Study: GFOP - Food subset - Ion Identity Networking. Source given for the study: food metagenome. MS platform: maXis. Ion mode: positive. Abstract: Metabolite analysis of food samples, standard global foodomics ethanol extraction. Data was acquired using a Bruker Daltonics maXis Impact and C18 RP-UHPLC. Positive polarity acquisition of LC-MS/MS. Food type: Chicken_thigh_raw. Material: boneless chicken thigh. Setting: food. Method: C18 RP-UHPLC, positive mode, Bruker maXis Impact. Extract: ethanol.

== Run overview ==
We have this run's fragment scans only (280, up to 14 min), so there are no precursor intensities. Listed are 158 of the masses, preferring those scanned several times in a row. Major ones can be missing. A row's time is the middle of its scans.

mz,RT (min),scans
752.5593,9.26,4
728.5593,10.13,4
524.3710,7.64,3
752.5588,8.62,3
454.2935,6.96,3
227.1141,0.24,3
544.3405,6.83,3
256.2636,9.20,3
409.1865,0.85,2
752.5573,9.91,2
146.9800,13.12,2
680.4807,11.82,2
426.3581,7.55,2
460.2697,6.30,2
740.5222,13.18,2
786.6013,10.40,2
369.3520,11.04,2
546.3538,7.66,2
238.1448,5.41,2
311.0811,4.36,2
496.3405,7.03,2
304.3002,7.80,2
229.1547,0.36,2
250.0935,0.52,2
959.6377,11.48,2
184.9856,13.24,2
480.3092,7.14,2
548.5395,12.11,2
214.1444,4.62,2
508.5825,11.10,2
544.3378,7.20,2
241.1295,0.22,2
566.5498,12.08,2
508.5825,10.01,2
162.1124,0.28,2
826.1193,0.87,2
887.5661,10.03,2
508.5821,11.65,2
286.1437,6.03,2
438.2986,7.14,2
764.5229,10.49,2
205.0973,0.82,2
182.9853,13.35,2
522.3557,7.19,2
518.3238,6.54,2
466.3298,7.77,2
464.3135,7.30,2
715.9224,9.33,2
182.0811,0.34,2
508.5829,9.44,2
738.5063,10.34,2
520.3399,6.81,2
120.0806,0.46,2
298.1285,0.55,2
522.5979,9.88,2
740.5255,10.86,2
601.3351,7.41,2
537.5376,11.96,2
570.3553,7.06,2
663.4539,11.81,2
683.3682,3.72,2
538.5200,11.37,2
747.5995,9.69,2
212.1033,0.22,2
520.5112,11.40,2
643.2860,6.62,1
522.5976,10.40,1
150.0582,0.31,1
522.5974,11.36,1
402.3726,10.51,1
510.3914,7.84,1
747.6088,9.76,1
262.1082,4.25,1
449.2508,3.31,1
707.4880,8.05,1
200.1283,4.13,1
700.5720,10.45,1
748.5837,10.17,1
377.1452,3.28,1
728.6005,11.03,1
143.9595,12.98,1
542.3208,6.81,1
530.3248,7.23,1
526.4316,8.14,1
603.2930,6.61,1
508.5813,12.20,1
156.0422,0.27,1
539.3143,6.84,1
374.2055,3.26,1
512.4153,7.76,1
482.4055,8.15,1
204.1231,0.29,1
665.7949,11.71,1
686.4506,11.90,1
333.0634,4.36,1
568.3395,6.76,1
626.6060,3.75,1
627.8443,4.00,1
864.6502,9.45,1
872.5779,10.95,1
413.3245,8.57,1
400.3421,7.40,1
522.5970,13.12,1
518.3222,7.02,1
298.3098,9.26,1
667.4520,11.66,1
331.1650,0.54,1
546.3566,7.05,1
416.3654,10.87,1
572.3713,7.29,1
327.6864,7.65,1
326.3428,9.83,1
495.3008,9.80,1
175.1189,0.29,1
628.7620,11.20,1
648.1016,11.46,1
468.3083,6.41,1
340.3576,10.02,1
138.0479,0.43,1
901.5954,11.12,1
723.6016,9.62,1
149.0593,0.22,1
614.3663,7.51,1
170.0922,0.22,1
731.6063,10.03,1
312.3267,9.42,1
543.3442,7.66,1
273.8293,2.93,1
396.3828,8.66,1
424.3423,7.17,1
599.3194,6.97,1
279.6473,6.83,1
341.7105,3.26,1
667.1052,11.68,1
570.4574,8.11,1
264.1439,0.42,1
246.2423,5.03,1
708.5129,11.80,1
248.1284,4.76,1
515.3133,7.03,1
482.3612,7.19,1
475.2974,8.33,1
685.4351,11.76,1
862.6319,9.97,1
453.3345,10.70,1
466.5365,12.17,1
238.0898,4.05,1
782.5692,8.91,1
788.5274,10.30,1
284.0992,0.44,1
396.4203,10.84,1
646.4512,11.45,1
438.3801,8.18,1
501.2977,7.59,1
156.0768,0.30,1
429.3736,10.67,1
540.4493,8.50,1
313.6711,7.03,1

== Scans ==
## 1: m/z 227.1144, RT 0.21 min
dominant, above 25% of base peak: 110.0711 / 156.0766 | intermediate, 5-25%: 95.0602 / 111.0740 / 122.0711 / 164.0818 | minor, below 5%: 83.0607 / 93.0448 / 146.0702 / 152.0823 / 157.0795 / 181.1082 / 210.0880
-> C9H14N4O3, seen as [M+H]+. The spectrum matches Carnosine, NCCC(O)=NC(Cc1cnc[nH]1)C(=O)O (MSI level 2). Belongs to Organic acids and derivatives / Peptidomimetics.
Annotated peaks:
- m/z 210.0880 C9H12N3O3+
- m/z 181.1082 C8H13N4O+
- m/z 164.0818 C8H10N3O+
- m/z 156.0766 C6H10N3O2+
- m/z 152.0823 C7H10N3O+
- m/z 146.0702 C8H8N3+
- m/z 122.0711 C6H8N3+
- m/z 110.0711 C5H8N3+ histidine immonium
- m/z 95.0602 C5H7N2+
- m/z 93.0448 C5H5N2+
- m/z 83.0607 C4H7N2+ from *Cc1cnc[nH]1

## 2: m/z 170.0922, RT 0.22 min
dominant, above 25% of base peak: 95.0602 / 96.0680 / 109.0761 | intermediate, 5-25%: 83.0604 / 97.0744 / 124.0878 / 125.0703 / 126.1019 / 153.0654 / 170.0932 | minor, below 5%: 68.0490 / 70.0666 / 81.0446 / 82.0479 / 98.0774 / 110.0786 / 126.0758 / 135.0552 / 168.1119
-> 3-methylhistidine, C7H11N3O2, [M+H]+, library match (level 2). SMILES Cn1cncc1CC(N)C(=O)O Ambiguous: 1-Methyl-L-histidine (Cn1cnc(CC(N)C(=O)O)c1) fits too. Class: Organic acids and derivatives > Carboxylic acids and derivatives.
Annotated peaks:
- m/z 170.0932 C7H12N3O2+ precursor
- m/z 153.0654 C7H9N2O2+
- m/z 135.0552 C7H7N2O+
- m/z 126.1019 C6H12N3+
- m/z 125.0703 C6H9N2O+
- m/z 109.0761 C6H9N2+
- m/z 95.0602 C5H7N2+
- m/z 83.0604 C4H7N2+
- m/z 81.0446 C4H5N2+
- m/z 68.0490 C4H6N+

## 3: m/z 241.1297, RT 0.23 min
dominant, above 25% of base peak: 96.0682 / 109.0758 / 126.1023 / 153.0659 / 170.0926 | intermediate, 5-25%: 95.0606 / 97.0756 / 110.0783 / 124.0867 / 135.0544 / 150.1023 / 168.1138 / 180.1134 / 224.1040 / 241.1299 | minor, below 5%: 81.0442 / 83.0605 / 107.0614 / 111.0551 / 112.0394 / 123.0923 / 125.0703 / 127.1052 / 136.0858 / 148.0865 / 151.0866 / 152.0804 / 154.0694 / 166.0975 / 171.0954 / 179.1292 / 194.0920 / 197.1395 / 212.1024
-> Level 2: Anserine | C10H16N4O3 | [M+H]+ | Cn1cncc1CC(NC(=O)CCN)C(=O)O. (Organic acids and derivatives / Peptidomimetics).
Annotated peaks:
- m/z 241.1299 C10H17N4O3+ precursor
- m/z 212.1024 C9H14N3O3+
- m/z 197.1395 C9H17N4O+
- m/z 194.0920 C9H12N3O2+
- m/z 180.1134 C9H14N3O+
- m/z 179.1292 C9H15N4+
- m/z 170.0926 C7H12N3O2+ from *NC(Cc1cncn1C)C(=O)O
- m/z 168.1138 C8H14N3O+
- m/z 153.0659 C7H9N2O2+ from *C(Cc1cncn1C)C(=O)O
- m/z 150.1023 C8H12N3+
- m/z 148.0865 C8H10N3+
- m/z 135.0544 C7H7N2O+
- m/z 126.1023 C6H12N3+
- m/z 125.0703 C6H9N2O+
- m/z 124.0867 C6H10N3+
- m/z 112.0394 C5H6NO2+
- m/z 111.0551 C5H7N2O+
- m/z 109.0758 C6H9N2+
- m/z 97.0756 C5H9N2+ from *Cc1cncn1C
- m/z 95.0606 C5H7N2+ from *Cc1cncn1C
- m/z 83.0605 C4H7N2+ from *c1cncn1C
- m/z 81.0442 C4H5N2+ from *c1cncn1C

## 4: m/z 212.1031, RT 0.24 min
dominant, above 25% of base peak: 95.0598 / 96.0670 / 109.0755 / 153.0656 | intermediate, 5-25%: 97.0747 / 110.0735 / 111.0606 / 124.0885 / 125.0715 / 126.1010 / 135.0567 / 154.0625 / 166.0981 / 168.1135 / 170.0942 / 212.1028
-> Likely N-Acetyl-3-methylhistidine, CC(=O)NC(Cc1cncn1C)C(=O)O (C9H13N3O3, [M+H]+). Estimated probability 0.79. Likely class: Carboxylic acids and derivatives.
Annotated peaks:
- m/z 212.1028 C9H14N3O3+ precursor
- m/z 168.1135 C8H14N3O+
- m/z 166.0981 C8H12N3O+
- m/z 153.0656 C7H9N2O2+ from *C(Cc1cncn1C)C(=O)O
- m/z 125.0715 C6H9N2O+
- m/z 109.0755 C6H9N2+
- m/z 95.0598 C5H7N2+ from *Cc1cncn1C
Possible structures for C9H13N3O3 [M+H]+ (probability):
- N-Acetyl-3-methylhistidine, CC(=O)NC(Cc1cncn1C)C(=O)O 0.79
- not listed 0.21

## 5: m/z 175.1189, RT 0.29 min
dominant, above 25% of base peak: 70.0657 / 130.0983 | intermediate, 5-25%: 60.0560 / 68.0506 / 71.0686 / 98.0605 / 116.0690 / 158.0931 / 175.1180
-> Likely Arginine, NC(N)=NCCCC(N)C(=O)O (C6H14N4O2, [M+H]+). Estimated probability 0.85. Likely class: Carboxylic acids and derivatives.
Annotated peaks:
- m/z 175.1180 C6H15N4O2+ precursor
- m/z 158.0931 C6H12N3O2+
- m/z 130.0983 C5H12N3O+
- m/z 98.0605 C5H8NO+
- m/z 70.0657 C4H8N+
Possible structures for C6H14N4O2 [M+H]+ (probability):
- Arginine, NC(N)=NCCCC(N)C(=O)O 0.85
- not listed 0.15

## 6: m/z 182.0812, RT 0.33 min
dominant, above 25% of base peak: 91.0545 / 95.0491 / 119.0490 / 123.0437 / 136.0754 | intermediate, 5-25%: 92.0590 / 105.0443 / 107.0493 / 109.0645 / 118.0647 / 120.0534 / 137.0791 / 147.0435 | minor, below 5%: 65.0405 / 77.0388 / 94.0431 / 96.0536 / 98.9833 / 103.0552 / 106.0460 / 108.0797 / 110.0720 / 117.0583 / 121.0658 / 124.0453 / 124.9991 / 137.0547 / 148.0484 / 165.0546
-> Neutral formula C9H11NO3 ([M+H]+); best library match Tyrosine, SMILES NC(Cc1ccc(O)cc1)C(=O)O.
Annotated peaks:
- m/z 165.0546 C9H9O3+
- m/z 147.0435 C9H7O2+
- m/z 136.0754 C8H10NO+ tyrosine immonium
- m/z 123.0437 C7H7O2+
- m/z 119.0490 C8H7O+
- m/z 118.0647 C8H8N+
- m/z 109.0645 C7H9O+ from *Cc1ccc(O)cc1
- m/z 107.0493 C7H7O+ hydroxybenzyl
- m/z 95.0491 C6H7O+ from *c1ccc(O)cc1
- m/z 91.0545 C7H7+ benzyl/tropylium
- m/z 77.0388 C6H5+ phenyl

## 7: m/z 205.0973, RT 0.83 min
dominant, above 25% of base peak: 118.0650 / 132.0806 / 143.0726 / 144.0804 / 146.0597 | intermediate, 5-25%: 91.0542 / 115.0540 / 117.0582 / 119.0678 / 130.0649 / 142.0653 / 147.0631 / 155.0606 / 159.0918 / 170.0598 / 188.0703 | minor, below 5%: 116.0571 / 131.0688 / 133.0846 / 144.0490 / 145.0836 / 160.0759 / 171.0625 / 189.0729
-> Level 2: Tryptophan | C11H12N2O2 | [M+H]+ | NC(Cc1c[nH]c2ccccc12)C(=O)O. (Organoheterocyclic compounds / Indoles and derivatives).
Annotated peaks:
- m/z 188.0703 C11H10NO2+
- m/z 170.0598 C11H8NO+
- m/z 159.0918 C10H11N2+ tryptophan immonium
- m/z 146.0597 C9H8NO+
- m/z 144.0804 C10H10N+
- m/z 143.0726 C10H9N+•
- m/z 142.0653 C10H8N+
- m/z 132.0806 C9H10N+ from *Cc1c[nH]c2ccccc12
- m/z 130.0649 C9H8N+ indolylmethyl (quinolinium)
- m/z 118.0650 C8H8N+ from *c1c[nH]c2ccccc12
- m/z 115.0540 C9H7+
- m/z 91.0542 C7H7+

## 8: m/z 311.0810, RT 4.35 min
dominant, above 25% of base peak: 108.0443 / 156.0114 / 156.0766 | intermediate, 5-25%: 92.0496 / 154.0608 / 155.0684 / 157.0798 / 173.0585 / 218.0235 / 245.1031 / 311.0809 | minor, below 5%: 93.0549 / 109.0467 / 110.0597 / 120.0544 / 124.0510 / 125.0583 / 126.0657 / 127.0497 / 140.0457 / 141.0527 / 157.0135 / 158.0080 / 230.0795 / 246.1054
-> Likely Sulfadimethoxine, COc1cc(NS(=O)(=O)c2ccc(N)cc2)nc(OC)n1 (C12H14N4O4S, [M+H]+). Estimated probability 0.79. Likely class: Benzene and substituted derivatives.
Annotated peaks:
- m/z 311.0809 C12H15N4O4S+ precursor
- m/z 245.1031 C12H13N4O2+
- m/z 218.0235 C6H8N3O4S+ from *S(=O)(=O)Nc1cc(OC)nc(OC)n1
- m/z 156.0766 C6H10N3O2+ from *Nc1cc(OC)nc(OC)n1
- m/z 156.0114 C6H6NO2S+ from *S(=O)(=O)c1ccc(N)cc1
- m/z 154.0608 C6H8N3O2+ from *Nc1cc(OC)nc(OC)n1
- m/z 108.0443 C6H6NO+
- m/z 92.0496 C6H6N+ from *c1ccc(N)cc1
Possible structures for C12H14N4O4S [M+H]+ (probability):
- Sulfadimethoxine, COc1cc(NS(=O)(=O)c2ccc(N)cc2)nc(OC)n1 0.79
- sulphamoprine, COc1cc(OC)nc(NS(=O)(=O)c2ccc(N)cc2)n1 0.09
- Sulfadoxine, COc1ncnc(NS(=O)(=O)c2ccc(N)cc2)c1OC 0.05
- not listed 0.07

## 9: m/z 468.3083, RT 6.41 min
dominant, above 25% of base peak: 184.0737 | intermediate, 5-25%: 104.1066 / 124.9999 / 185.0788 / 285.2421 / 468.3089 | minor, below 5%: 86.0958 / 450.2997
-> Level 3: LPC 14:0 | C22H46NO7P | [M+H]+. The spectrum gives chain length, not branching or attachment site.
Annotated peaks:
- m/z 468.3089 C22H47NO7P+ precursor
- m/z 285.2421 C17H33O3+
- m/z 184.0737 C5H15NO4P+
- m/z 124.9999 C2H6O4P+
- m/z 104.1066 C5H14NO+

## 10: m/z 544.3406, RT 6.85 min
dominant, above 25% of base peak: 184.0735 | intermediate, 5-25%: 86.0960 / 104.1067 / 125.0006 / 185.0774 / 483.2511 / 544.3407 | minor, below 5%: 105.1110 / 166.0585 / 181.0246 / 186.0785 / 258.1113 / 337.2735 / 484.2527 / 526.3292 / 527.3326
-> LPC 20:4, C28H50NO7P, [M+H]+; lysophosphatidylcholine by its class-specific fragments.
Annotated peaks:
- m/z 544.3407 C28H51NO7P+ precursor
- m/z 184.0735 C5H15NO4P+
- m/z 125.0006 C2H6O4P+
- m/z 104.1067 C5H14NO+
- m/z 86.0960 C5H12N+

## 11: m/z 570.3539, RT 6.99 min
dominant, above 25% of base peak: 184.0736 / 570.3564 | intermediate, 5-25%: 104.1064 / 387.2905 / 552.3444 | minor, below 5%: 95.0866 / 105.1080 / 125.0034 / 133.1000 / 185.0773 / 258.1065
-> Lipid: LPC 22:5 (C30H52NO7P, [M+H]+).
Annotated peaks:
- m/z 570.3564 C30H53NO7P+ precursor
- m/z 552.3444 C30H51NO6P+
- m/z 387.2905 C25H39O3+
- m/z 184.0736 C5H15NO4P+
- m/z 104.1064 C5H14NO+

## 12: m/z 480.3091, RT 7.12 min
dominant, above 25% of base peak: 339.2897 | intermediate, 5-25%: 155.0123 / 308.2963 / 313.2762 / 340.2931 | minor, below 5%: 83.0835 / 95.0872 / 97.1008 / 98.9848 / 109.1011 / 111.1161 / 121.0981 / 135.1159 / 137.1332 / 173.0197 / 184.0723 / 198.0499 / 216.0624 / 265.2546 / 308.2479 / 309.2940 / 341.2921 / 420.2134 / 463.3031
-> Fragments are those of a lysophosphatidylethanolamine. Mass fits LPE 18:1, C23H46NO7P, as [M+H]+.
Annotated peaks:
- m/z 339.2897 C21H39O3+
- m/z 135.1159 C10H15+

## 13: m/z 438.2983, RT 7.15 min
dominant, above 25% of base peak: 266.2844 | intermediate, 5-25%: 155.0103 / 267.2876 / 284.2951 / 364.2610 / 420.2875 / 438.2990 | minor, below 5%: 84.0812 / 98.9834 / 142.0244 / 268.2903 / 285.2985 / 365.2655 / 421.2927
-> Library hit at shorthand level: LPE O-16:1 | C21H44NO6P | [M+H]+.
Annotated peaks:
- m/z 438.2990 C21H45NO6P+ precursor
- m/z 420.2875 C21H43NO5P+
- m/z 364.2610 C18H39NO4P+
- m/z 284.2951 C18H38NO+
- m/z 266.2844 C18H36N+
- m/z 155.0103 C3H8O5P+
- m/z 98.9834 H4O4P+
- m/z 84.0812 C5H10N+

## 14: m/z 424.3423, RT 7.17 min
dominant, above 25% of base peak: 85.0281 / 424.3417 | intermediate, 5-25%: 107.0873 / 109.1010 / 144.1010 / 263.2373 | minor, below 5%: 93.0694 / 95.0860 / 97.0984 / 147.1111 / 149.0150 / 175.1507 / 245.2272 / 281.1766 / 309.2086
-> Likely the lipid CAR 18:2 (C25H46NO4, [M]+). Estimated probability 0.89.
Annotated peaks:
- m/z 424.3417 C25H46NO4+ precursor
- m/z 263.2373 C18H31O+
- m/z 144.1010 C7H14NO2+
- m/z 109.1010 C8H13+
- m/z 95.0860 C7H11+
- m/z 93.0694 C7H9+
- m/z 85.0281 C4H5O2+

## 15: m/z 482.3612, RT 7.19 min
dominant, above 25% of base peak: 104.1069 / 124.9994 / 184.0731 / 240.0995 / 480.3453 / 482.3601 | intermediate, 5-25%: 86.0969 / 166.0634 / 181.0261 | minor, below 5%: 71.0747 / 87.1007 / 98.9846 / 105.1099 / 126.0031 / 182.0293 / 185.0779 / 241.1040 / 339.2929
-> [M+H]+ of C24H52NO6P. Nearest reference: LPC O-16:0; the fit is partial. Class: ether lysophosphatidylcholine.
Annotated peaks:
- m/z 482.3601 C24H53NO6P+ precursor
- m/z 184.0731 C5H15NO4P+
- m/z 166.0634 C5H13NO3P+
- m/z 124.9994 C2H6O4P+
- m/z 104.1069 C5H14NO+
- m/z 98.9846 H4O4P+
- m/z 86.0969 C5H12N+

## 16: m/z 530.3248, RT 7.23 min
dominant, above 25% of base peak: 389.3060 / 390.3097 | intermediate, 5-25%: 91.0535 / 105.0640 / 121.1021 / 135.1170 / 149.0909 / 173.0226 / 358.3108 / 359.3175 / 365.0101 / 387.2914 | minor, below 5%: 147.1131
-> [M+H]+ of LPE 22:4, C27H48NO7P (rule-based lipid annotation).
Annotated peaks:
- m/z 389.3060 C25H41O3+
- m/z 358.3108 C24H40NO+
- m/z 135.1170 C10H15+
- m/z 91.0535 C7H7+

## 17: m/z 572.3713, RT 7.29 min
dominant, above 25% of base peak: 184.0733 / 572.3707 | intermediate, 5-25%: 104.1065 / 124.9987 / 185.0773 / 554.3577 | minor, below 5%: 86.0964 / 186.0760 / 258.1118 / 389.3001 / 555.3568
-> Fragments are those of a lysophosphatidylcholine. Mass fits LPC 22:4, C30H54NO7P, as [M+H]+.
Annotated peaks:
- m/z 572.3707 C30H55NO7P+ precursor
- m/z 184.0733 C5H15NO4P+
- m/z 104.1065 C5H14NO+

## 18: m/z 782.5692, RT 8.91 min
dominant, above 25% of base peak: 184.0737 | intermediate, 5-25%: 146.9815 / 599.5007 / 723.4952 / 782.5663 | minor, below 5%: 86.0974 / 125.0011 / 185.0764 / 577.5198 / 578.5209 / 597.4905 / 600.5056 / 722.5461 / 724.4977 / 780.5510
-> [M+Na]+ of PC 34:1, C42H82NO8P; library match, given at the level the spectrum supports. (phosphatidylcholine).
Annotated peaks:
- m/z 782.5663 C42H82NNaO8P+ precursor
- m/z 577.5198 C37H69O4+
- m/z 146.9815 C2H5NaO4P+

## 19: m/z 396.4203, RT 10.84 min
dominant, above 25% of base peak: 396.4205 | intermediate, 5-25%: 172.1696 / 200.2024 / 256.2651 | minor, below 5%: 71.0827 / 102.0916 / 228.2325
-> [M+H]+ of C26H53NO; a weak lead is 16-methyl-N-octylheptadecanamide, CCCCCCCCNC(=O)CCCCCCCCCCCCCCC(C)C or something close to it. A better scan would help confirm this. Estimated probability 0.52.
Annotated peaks:
- m/z 396.4205 C26H54NO+ precursor
- m/z 228.2325 C14H30NO+
- m/z 172.1696 C10H22NO+
- m/z 102.0916 C5H12NO+

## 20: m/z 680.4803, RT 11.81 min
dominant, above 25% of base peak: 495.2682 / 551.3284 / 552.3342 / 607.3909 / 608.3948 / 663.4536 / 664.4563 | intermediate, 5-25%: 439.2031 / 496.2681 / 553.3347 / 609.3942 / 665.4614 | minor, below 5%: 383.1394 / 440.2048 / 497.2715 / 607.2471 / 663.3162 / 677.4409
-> Likely Tris(2,4-di-tert-butylphenyl)phosphate, CC(C)(C)c1ccc(OP(=O)(Oc2ccc(C(C)(C)C)cc2C(C)(C)C)Oc2ccc(C(C)(C)C)cc2C(C)(C)C)c(C(C)(C)C)c1 (C42H63O4P, [M+NH4]+). Estimated probability 0.80.
Annotated peaks:
- m/z 663.4536 C42H64O4P+
- m/z 607.3909 C38H56O4P+
- m/z 551.3284 C34H48O4P+
- m/z 439.2031 C26H32O4P+
Possible structures for C42H63O4P [M+NH4]+ (probability):
- Tris(2,4-di-tert-butylphenyl)phosphate, CC(C)(C)c1ccc(OP(=O)(Oc2ccc(C(C)(C)C)cc2C(C)(C)C)Oc2ccc(C(C)(C)C)cc2C(C)(C)C)c(C(C)(C)C)c1 0.80
- not listed 0.20

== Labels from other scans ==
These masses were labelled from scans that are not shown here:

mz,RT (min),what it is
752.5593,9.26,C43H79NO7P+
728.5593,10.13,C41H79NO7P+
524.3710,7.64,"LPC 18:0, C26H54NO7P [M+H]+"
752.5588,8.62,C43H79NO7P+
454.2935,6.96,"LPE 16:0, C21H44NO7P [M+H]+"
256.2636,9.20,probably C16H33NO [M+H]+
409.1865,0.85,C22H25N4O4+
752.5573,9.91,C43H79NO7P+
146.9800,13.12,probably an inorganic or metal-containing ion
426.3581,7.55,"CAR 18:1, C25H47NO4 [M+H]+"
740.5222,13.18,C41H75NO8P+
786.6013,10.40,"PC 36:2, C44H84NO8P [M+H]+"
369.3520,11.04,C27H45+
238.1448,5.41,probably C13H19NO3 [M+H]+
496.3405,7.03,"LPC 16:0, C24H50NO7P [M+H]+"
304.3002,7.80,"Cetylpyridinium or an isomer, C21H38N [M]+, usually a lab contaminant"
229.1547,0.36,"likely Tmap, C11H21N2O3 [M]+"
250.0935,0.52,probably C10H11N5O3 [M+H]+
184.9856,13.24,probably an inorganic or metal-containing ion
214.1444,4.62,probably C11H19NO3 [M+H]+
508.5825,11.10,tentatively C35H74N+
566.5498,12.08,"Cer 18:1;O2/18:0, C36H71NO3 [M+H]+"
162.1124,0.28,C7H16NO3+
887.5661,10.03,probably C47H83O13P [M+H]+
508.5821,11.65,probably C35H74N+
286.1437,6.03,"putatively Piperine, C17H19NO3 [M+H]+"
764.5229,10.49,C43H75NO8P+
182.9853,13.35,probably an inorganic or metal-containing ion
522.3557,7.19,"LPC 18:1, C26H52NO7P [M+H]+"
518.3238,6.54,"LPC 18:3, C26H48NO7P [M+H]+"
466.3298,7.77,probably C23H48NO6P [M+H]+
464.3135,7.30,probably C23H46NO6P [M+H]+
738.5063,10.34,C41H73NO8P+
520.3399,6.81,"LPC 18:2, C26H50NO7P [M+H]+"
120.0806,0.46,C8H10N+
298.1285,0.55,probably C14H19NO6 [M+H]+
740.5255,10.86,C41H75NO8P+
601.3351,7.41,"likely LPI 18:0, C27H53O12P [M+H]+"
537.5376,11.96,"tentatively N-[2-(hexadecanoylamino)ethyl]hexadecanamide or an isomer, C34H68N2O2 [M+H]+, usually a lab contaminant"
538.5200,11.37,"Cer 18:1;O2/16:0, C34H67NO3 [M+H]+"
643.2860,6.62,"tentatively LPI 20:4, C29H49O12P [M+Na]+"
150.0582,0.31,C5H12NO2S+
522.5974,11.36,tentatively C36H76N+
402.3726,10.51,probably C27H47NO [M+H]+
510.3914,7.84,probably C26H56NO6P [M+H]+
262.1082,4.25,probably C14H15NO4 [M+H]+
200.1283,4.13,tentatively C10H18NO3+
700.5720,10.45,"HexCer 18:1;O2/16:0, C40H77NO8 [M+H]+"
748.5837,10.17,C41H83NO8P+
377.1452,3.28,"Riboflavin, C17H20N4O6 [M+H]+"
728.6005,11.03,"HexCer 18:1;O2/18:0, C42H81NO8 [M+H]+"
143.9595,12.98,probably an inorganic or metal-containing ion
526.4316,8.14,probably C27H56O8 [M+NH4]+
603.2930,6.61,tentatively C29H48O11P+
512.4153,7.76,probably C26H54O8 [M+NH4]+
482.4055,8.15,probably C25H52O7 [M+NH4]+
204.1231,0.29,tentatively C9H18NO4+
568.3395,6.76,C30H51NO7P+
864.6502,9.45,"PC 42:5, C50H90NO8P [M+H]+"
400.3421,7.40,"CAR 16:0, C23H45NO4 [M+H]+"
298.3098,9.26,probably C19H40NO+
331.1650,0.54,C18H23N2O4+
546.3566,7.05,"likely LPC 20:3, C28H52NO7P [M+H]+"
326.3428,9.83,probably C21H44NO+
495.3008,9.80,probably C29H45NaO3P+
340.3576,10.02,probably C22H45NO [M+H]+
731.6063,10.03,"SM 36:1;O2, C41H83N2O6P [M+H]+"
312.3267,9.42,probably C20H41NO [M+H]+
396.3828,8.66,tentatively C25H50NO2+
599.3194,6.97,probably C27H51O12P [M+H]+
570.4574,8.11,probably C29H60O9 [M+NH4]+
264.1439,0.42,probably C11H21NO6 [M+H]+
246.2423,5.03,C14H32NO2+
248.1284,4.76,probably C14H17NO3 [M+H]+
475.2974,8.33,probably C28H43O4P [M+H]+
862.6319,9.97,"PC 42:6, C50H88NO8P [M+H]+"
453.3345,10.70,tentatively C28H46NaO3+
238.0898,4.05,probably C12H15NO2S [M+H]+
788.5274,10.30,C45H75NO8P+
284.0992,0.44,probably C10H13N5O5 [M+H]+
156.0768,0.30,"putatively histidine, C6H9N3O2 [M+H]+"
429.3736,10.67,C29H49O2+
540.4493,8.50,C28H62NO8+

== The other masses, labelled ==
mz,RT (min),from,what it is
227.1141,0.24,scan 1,"putatively Carnosine, C9H14N4O3 [M+H]+"
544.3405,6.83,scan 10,"LPC 20:4, C28H50NO7P [M+H]+"
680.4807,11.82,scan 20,"likely Tris(2,4-di-tert-butylphenyl)phosphate, C42H63O4P [M+NH4]+, usually a lab contaminant"
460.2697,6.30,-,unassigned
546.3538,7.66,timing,probably [M+Na]+ of the molecule that gives 524.3710 (LPC 18:0)
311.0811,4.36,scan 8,"likely Sulfadimethoxine, C12H14N4O4S [M+H]+, often an added standard"
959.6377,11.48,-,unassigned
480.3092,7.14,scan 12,"LPE 18:1, C23H46NO7P [M+H]+"
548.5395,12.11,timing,probably [M+H-H2O]+ of the molecule that gives 566.5498 (Cer 18:1;O2/18:0)
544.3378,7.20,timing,probably [M+Na]+ of the molecule that gives 522.3557 (LPC 18:1)
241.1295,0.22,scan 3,"putatively Anserine, C10H16N4O3 [M+H]+"
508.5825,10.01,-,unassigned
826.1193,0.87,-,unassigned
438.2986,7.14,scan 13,"putatively LPE O-16:1, C21H44NO6P [M+H]+"
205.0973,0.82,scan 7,"putatively Tryptophan, C11H12N2O2 [M+H]+"
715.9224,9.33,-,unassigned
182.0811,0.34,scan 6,"putatively Tyrosine, C9H11NO3 [M+H]+"
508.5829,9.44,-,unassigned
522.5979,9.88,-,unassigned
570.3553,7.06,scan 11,"LPC 22:5, C30H52NO7P [M+H]+"
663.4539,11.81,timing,"probably [M+H]+ of the molecule that gives 680.4807 (likely Tris(2,4-di-tert-butylphenyl)phosphate), usually a lab contaminant"
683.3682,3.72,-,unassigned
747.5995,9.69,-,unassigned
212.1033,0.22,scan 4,"likely N-Acetyl-3-methylhistidine, C9H13N3O3 [M+H]+"
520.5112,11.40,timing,probably [M+H-H2O]+ of the molecule that gives 538.5200 (Cer 18:1;O2/16:0)
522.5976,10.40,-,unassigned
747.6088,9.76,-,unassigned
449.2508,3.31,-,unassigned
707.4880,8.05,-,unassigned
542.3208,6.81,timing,probably [M+Na]+ of the molecule that gives 520.3399 (LPC 18:2)
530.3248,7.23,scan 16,"LPE 22:4, C27H48NO7P [M+H]+"
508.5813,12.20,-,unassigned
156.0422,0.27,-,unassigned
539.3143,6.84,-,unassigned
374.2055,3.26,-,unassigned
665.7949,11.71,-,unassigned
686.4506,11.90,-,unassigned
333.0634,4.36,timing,"probably [M+Na]+ of the molecule that gives 311.0811 (likely Sulfadimethoxine), often an added standard"
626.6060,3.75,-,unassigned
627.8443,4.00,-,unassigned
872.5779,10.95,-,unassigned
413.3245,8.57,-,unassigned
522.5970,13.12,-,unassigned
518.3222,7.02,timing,probably [M+Na]+ of the molecule that gives 496.3405 (LPC 16:0)
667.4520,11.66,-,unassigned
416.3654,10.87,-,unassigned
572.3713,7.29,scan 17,"LPC 22:4, C30H54NO7P [M+H]+"
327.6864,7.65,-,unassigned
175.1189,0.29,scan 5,"likely Arginine, C6H14N4O2 [M+H]+"
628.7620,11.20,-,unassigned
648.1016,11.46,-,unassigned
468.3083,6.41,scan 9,"LPC 14:0, C22H46NO7P [M+H]+"
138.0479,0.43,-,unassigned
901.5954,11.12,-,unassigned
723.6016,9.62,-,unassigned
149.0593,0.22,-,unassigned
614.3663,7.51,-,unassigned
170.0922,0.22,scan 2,"putatively 3-methylhistidine or an isomer, C7H11N3O2 [M+H]+"
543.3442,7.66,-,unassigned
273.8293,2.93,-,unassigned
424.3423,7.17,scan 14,"likely CAR 18:2, C25H46NO4 [M]+"
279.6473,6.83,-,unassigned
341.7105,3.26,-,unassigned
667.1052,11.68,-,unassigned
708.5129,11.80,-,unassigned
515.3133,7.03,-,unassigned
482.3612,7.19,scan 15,"tentatively LPC O-16:0 or an isomer, C24H52NO6P [M+H]+"
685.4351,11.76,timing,"probably [M+Na]+ of the molecule that gives 680.4807 (likely Tris(2,4-di-tert-butylphenyl)phosphate), usually a lab contaminant"
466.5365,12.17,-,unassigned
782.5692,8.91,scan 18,"putatively PC 34:1, C42H82NO8P [M+Na]+"
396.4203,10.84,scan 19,"tentatively 16-methyl-N-octylheptadecanamide or an isomer, C26H53NO [M+H]+"
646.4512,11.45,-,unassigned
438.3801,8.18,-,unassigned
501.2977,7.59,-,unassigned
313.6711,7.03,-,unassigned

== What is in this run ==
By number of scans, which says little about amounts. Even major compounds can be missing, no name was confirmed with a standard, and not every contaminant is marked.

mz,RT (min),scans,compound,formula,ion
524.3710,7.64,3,LPC 18:0,C26H54NO7P,[M+H]+
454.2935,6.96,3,LPE 16:0,C21H44NO7P,[M+H]+
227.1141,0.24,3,putatively Carnosine,C9H14N4O3,[M+H]+
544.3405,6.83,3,LPC 20:4,C28H50NO7P,[M+H]+
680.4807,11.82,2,"likely Tris(2,4-di-tert-butylphenyl)phosphate, usually a lab contaminant",C42H63O4P,[M+NH4]+
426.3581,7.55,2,CAR 18:1,C25H47NO4,[M+H]+
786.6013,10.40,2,PC 36:2,C44H84NO8P,[M+H]+
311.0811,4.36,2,"likely Sulfadimethoxine, often an added standard",C12H14N4O4S,[M+H]+
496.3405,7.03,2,LPC 16:0,C24H50NO7P,[M+H]+
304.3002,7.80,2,"Cetylpyridinium or an isomer, usually a lab contaminant",C21H38N,[M]+
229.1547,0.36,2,likely Tmap,C11H21N2O3,[M]+
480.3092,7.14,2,LPE 18:1,C23H46NO7P,[M+H]+
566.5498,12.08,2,Cer 18:1;O2/18:0,C36H71NO3,[M+H]+
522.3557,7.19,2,LPC 18:1,C26H52NO7P,[M+H]+
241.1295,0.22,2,putatively Anserine,C10H16N4O3,[M+H]+
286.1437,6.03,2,putatively Piperine,C17H19NO3,[M+H]+
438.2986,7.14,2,putatively LPE O-16:1,C21H44NO6P,[M+H]+
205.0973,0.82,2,putatively Tryptophan,C11H12N2O2,[M+H]+
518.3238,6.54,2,LPC 18:3,C26H48NO7P,[M+H]+
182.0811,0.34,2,putatively Tyrosine,C9H11NO3,[M+H]+
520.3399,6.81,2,LPC 18:2,C26H50NO7P,[M+H]+
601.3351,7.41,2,likely LPI 18:0,C27H53O12P,[M+H]+
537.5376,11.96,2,"tentatively N-[2-(hexadecanoylamino)ethyl]hexadecanamide or an isomer, usually a lab contaminant",C34H68N2O2,[M+H]+
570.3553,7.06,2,LPC 22:5,C30H52NO7P,[M+H]+
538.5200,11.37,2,Cer 18:1;O2/16:0,C34H67NO3,[M+H]+
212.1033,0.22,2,likely N-Acetyl-3-methylhistidine,C9H13N3O3,[M+H]+
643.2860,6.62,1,tentatively LPI 20:4,C29H49O12P,[M+Na]+
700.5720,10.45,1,HexCer 18:1;O2/16:0,C40H77NO8,[M+H]+
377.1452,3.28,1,Riboflavin,C17H20N4O6,[M+H]+
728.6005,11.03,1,HexCer 18:1;O2/18:0,C42H81NO8,[M+H]+
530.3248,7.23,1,LPE 22:4,C27H48NO7P,[M+H]+
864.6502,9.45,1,PC 42:5,C50H90NO8P,[M+H]+
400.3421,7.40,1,CAR 16:0,C23H45NO4,[M+H]+
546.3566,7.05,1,likely LPC 20:3,C28H52NO7P,[M+H]+
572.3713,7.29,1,LPC 22:4,C30H54NO7P,[M+H]+
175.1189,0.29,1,likely Arginine,C6H14N4O2,[M+H]+
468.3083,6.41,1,LPC 14:0,C22H46NO7P,[M+H]+
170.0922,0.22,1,putatively 3-methylhistidine or an isomer,C7H11N3O2,[M+H]+
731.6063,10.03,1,SM 36:1;O2,C41H83N2O6P,[M+H]+
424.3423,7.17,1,likely CAR 18:2,C25H46NO4,[M]+
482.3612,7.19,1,tentatively LPC O-16:0 or an isomer,C24H52NO6P,[M+H]+
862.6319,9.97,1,PC 42:6,C50H88NO8P,[M+H]+
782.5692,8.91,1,putatively PC 34:1,C42H82NO8P,[M+Na]+
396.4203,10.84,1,tentatively 16-methyl-N-octylheptadecanamide or an isomer,C26H53NO,[M+H]+
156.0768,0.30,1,putatively histidine,C6H9N3O2,[M+H]+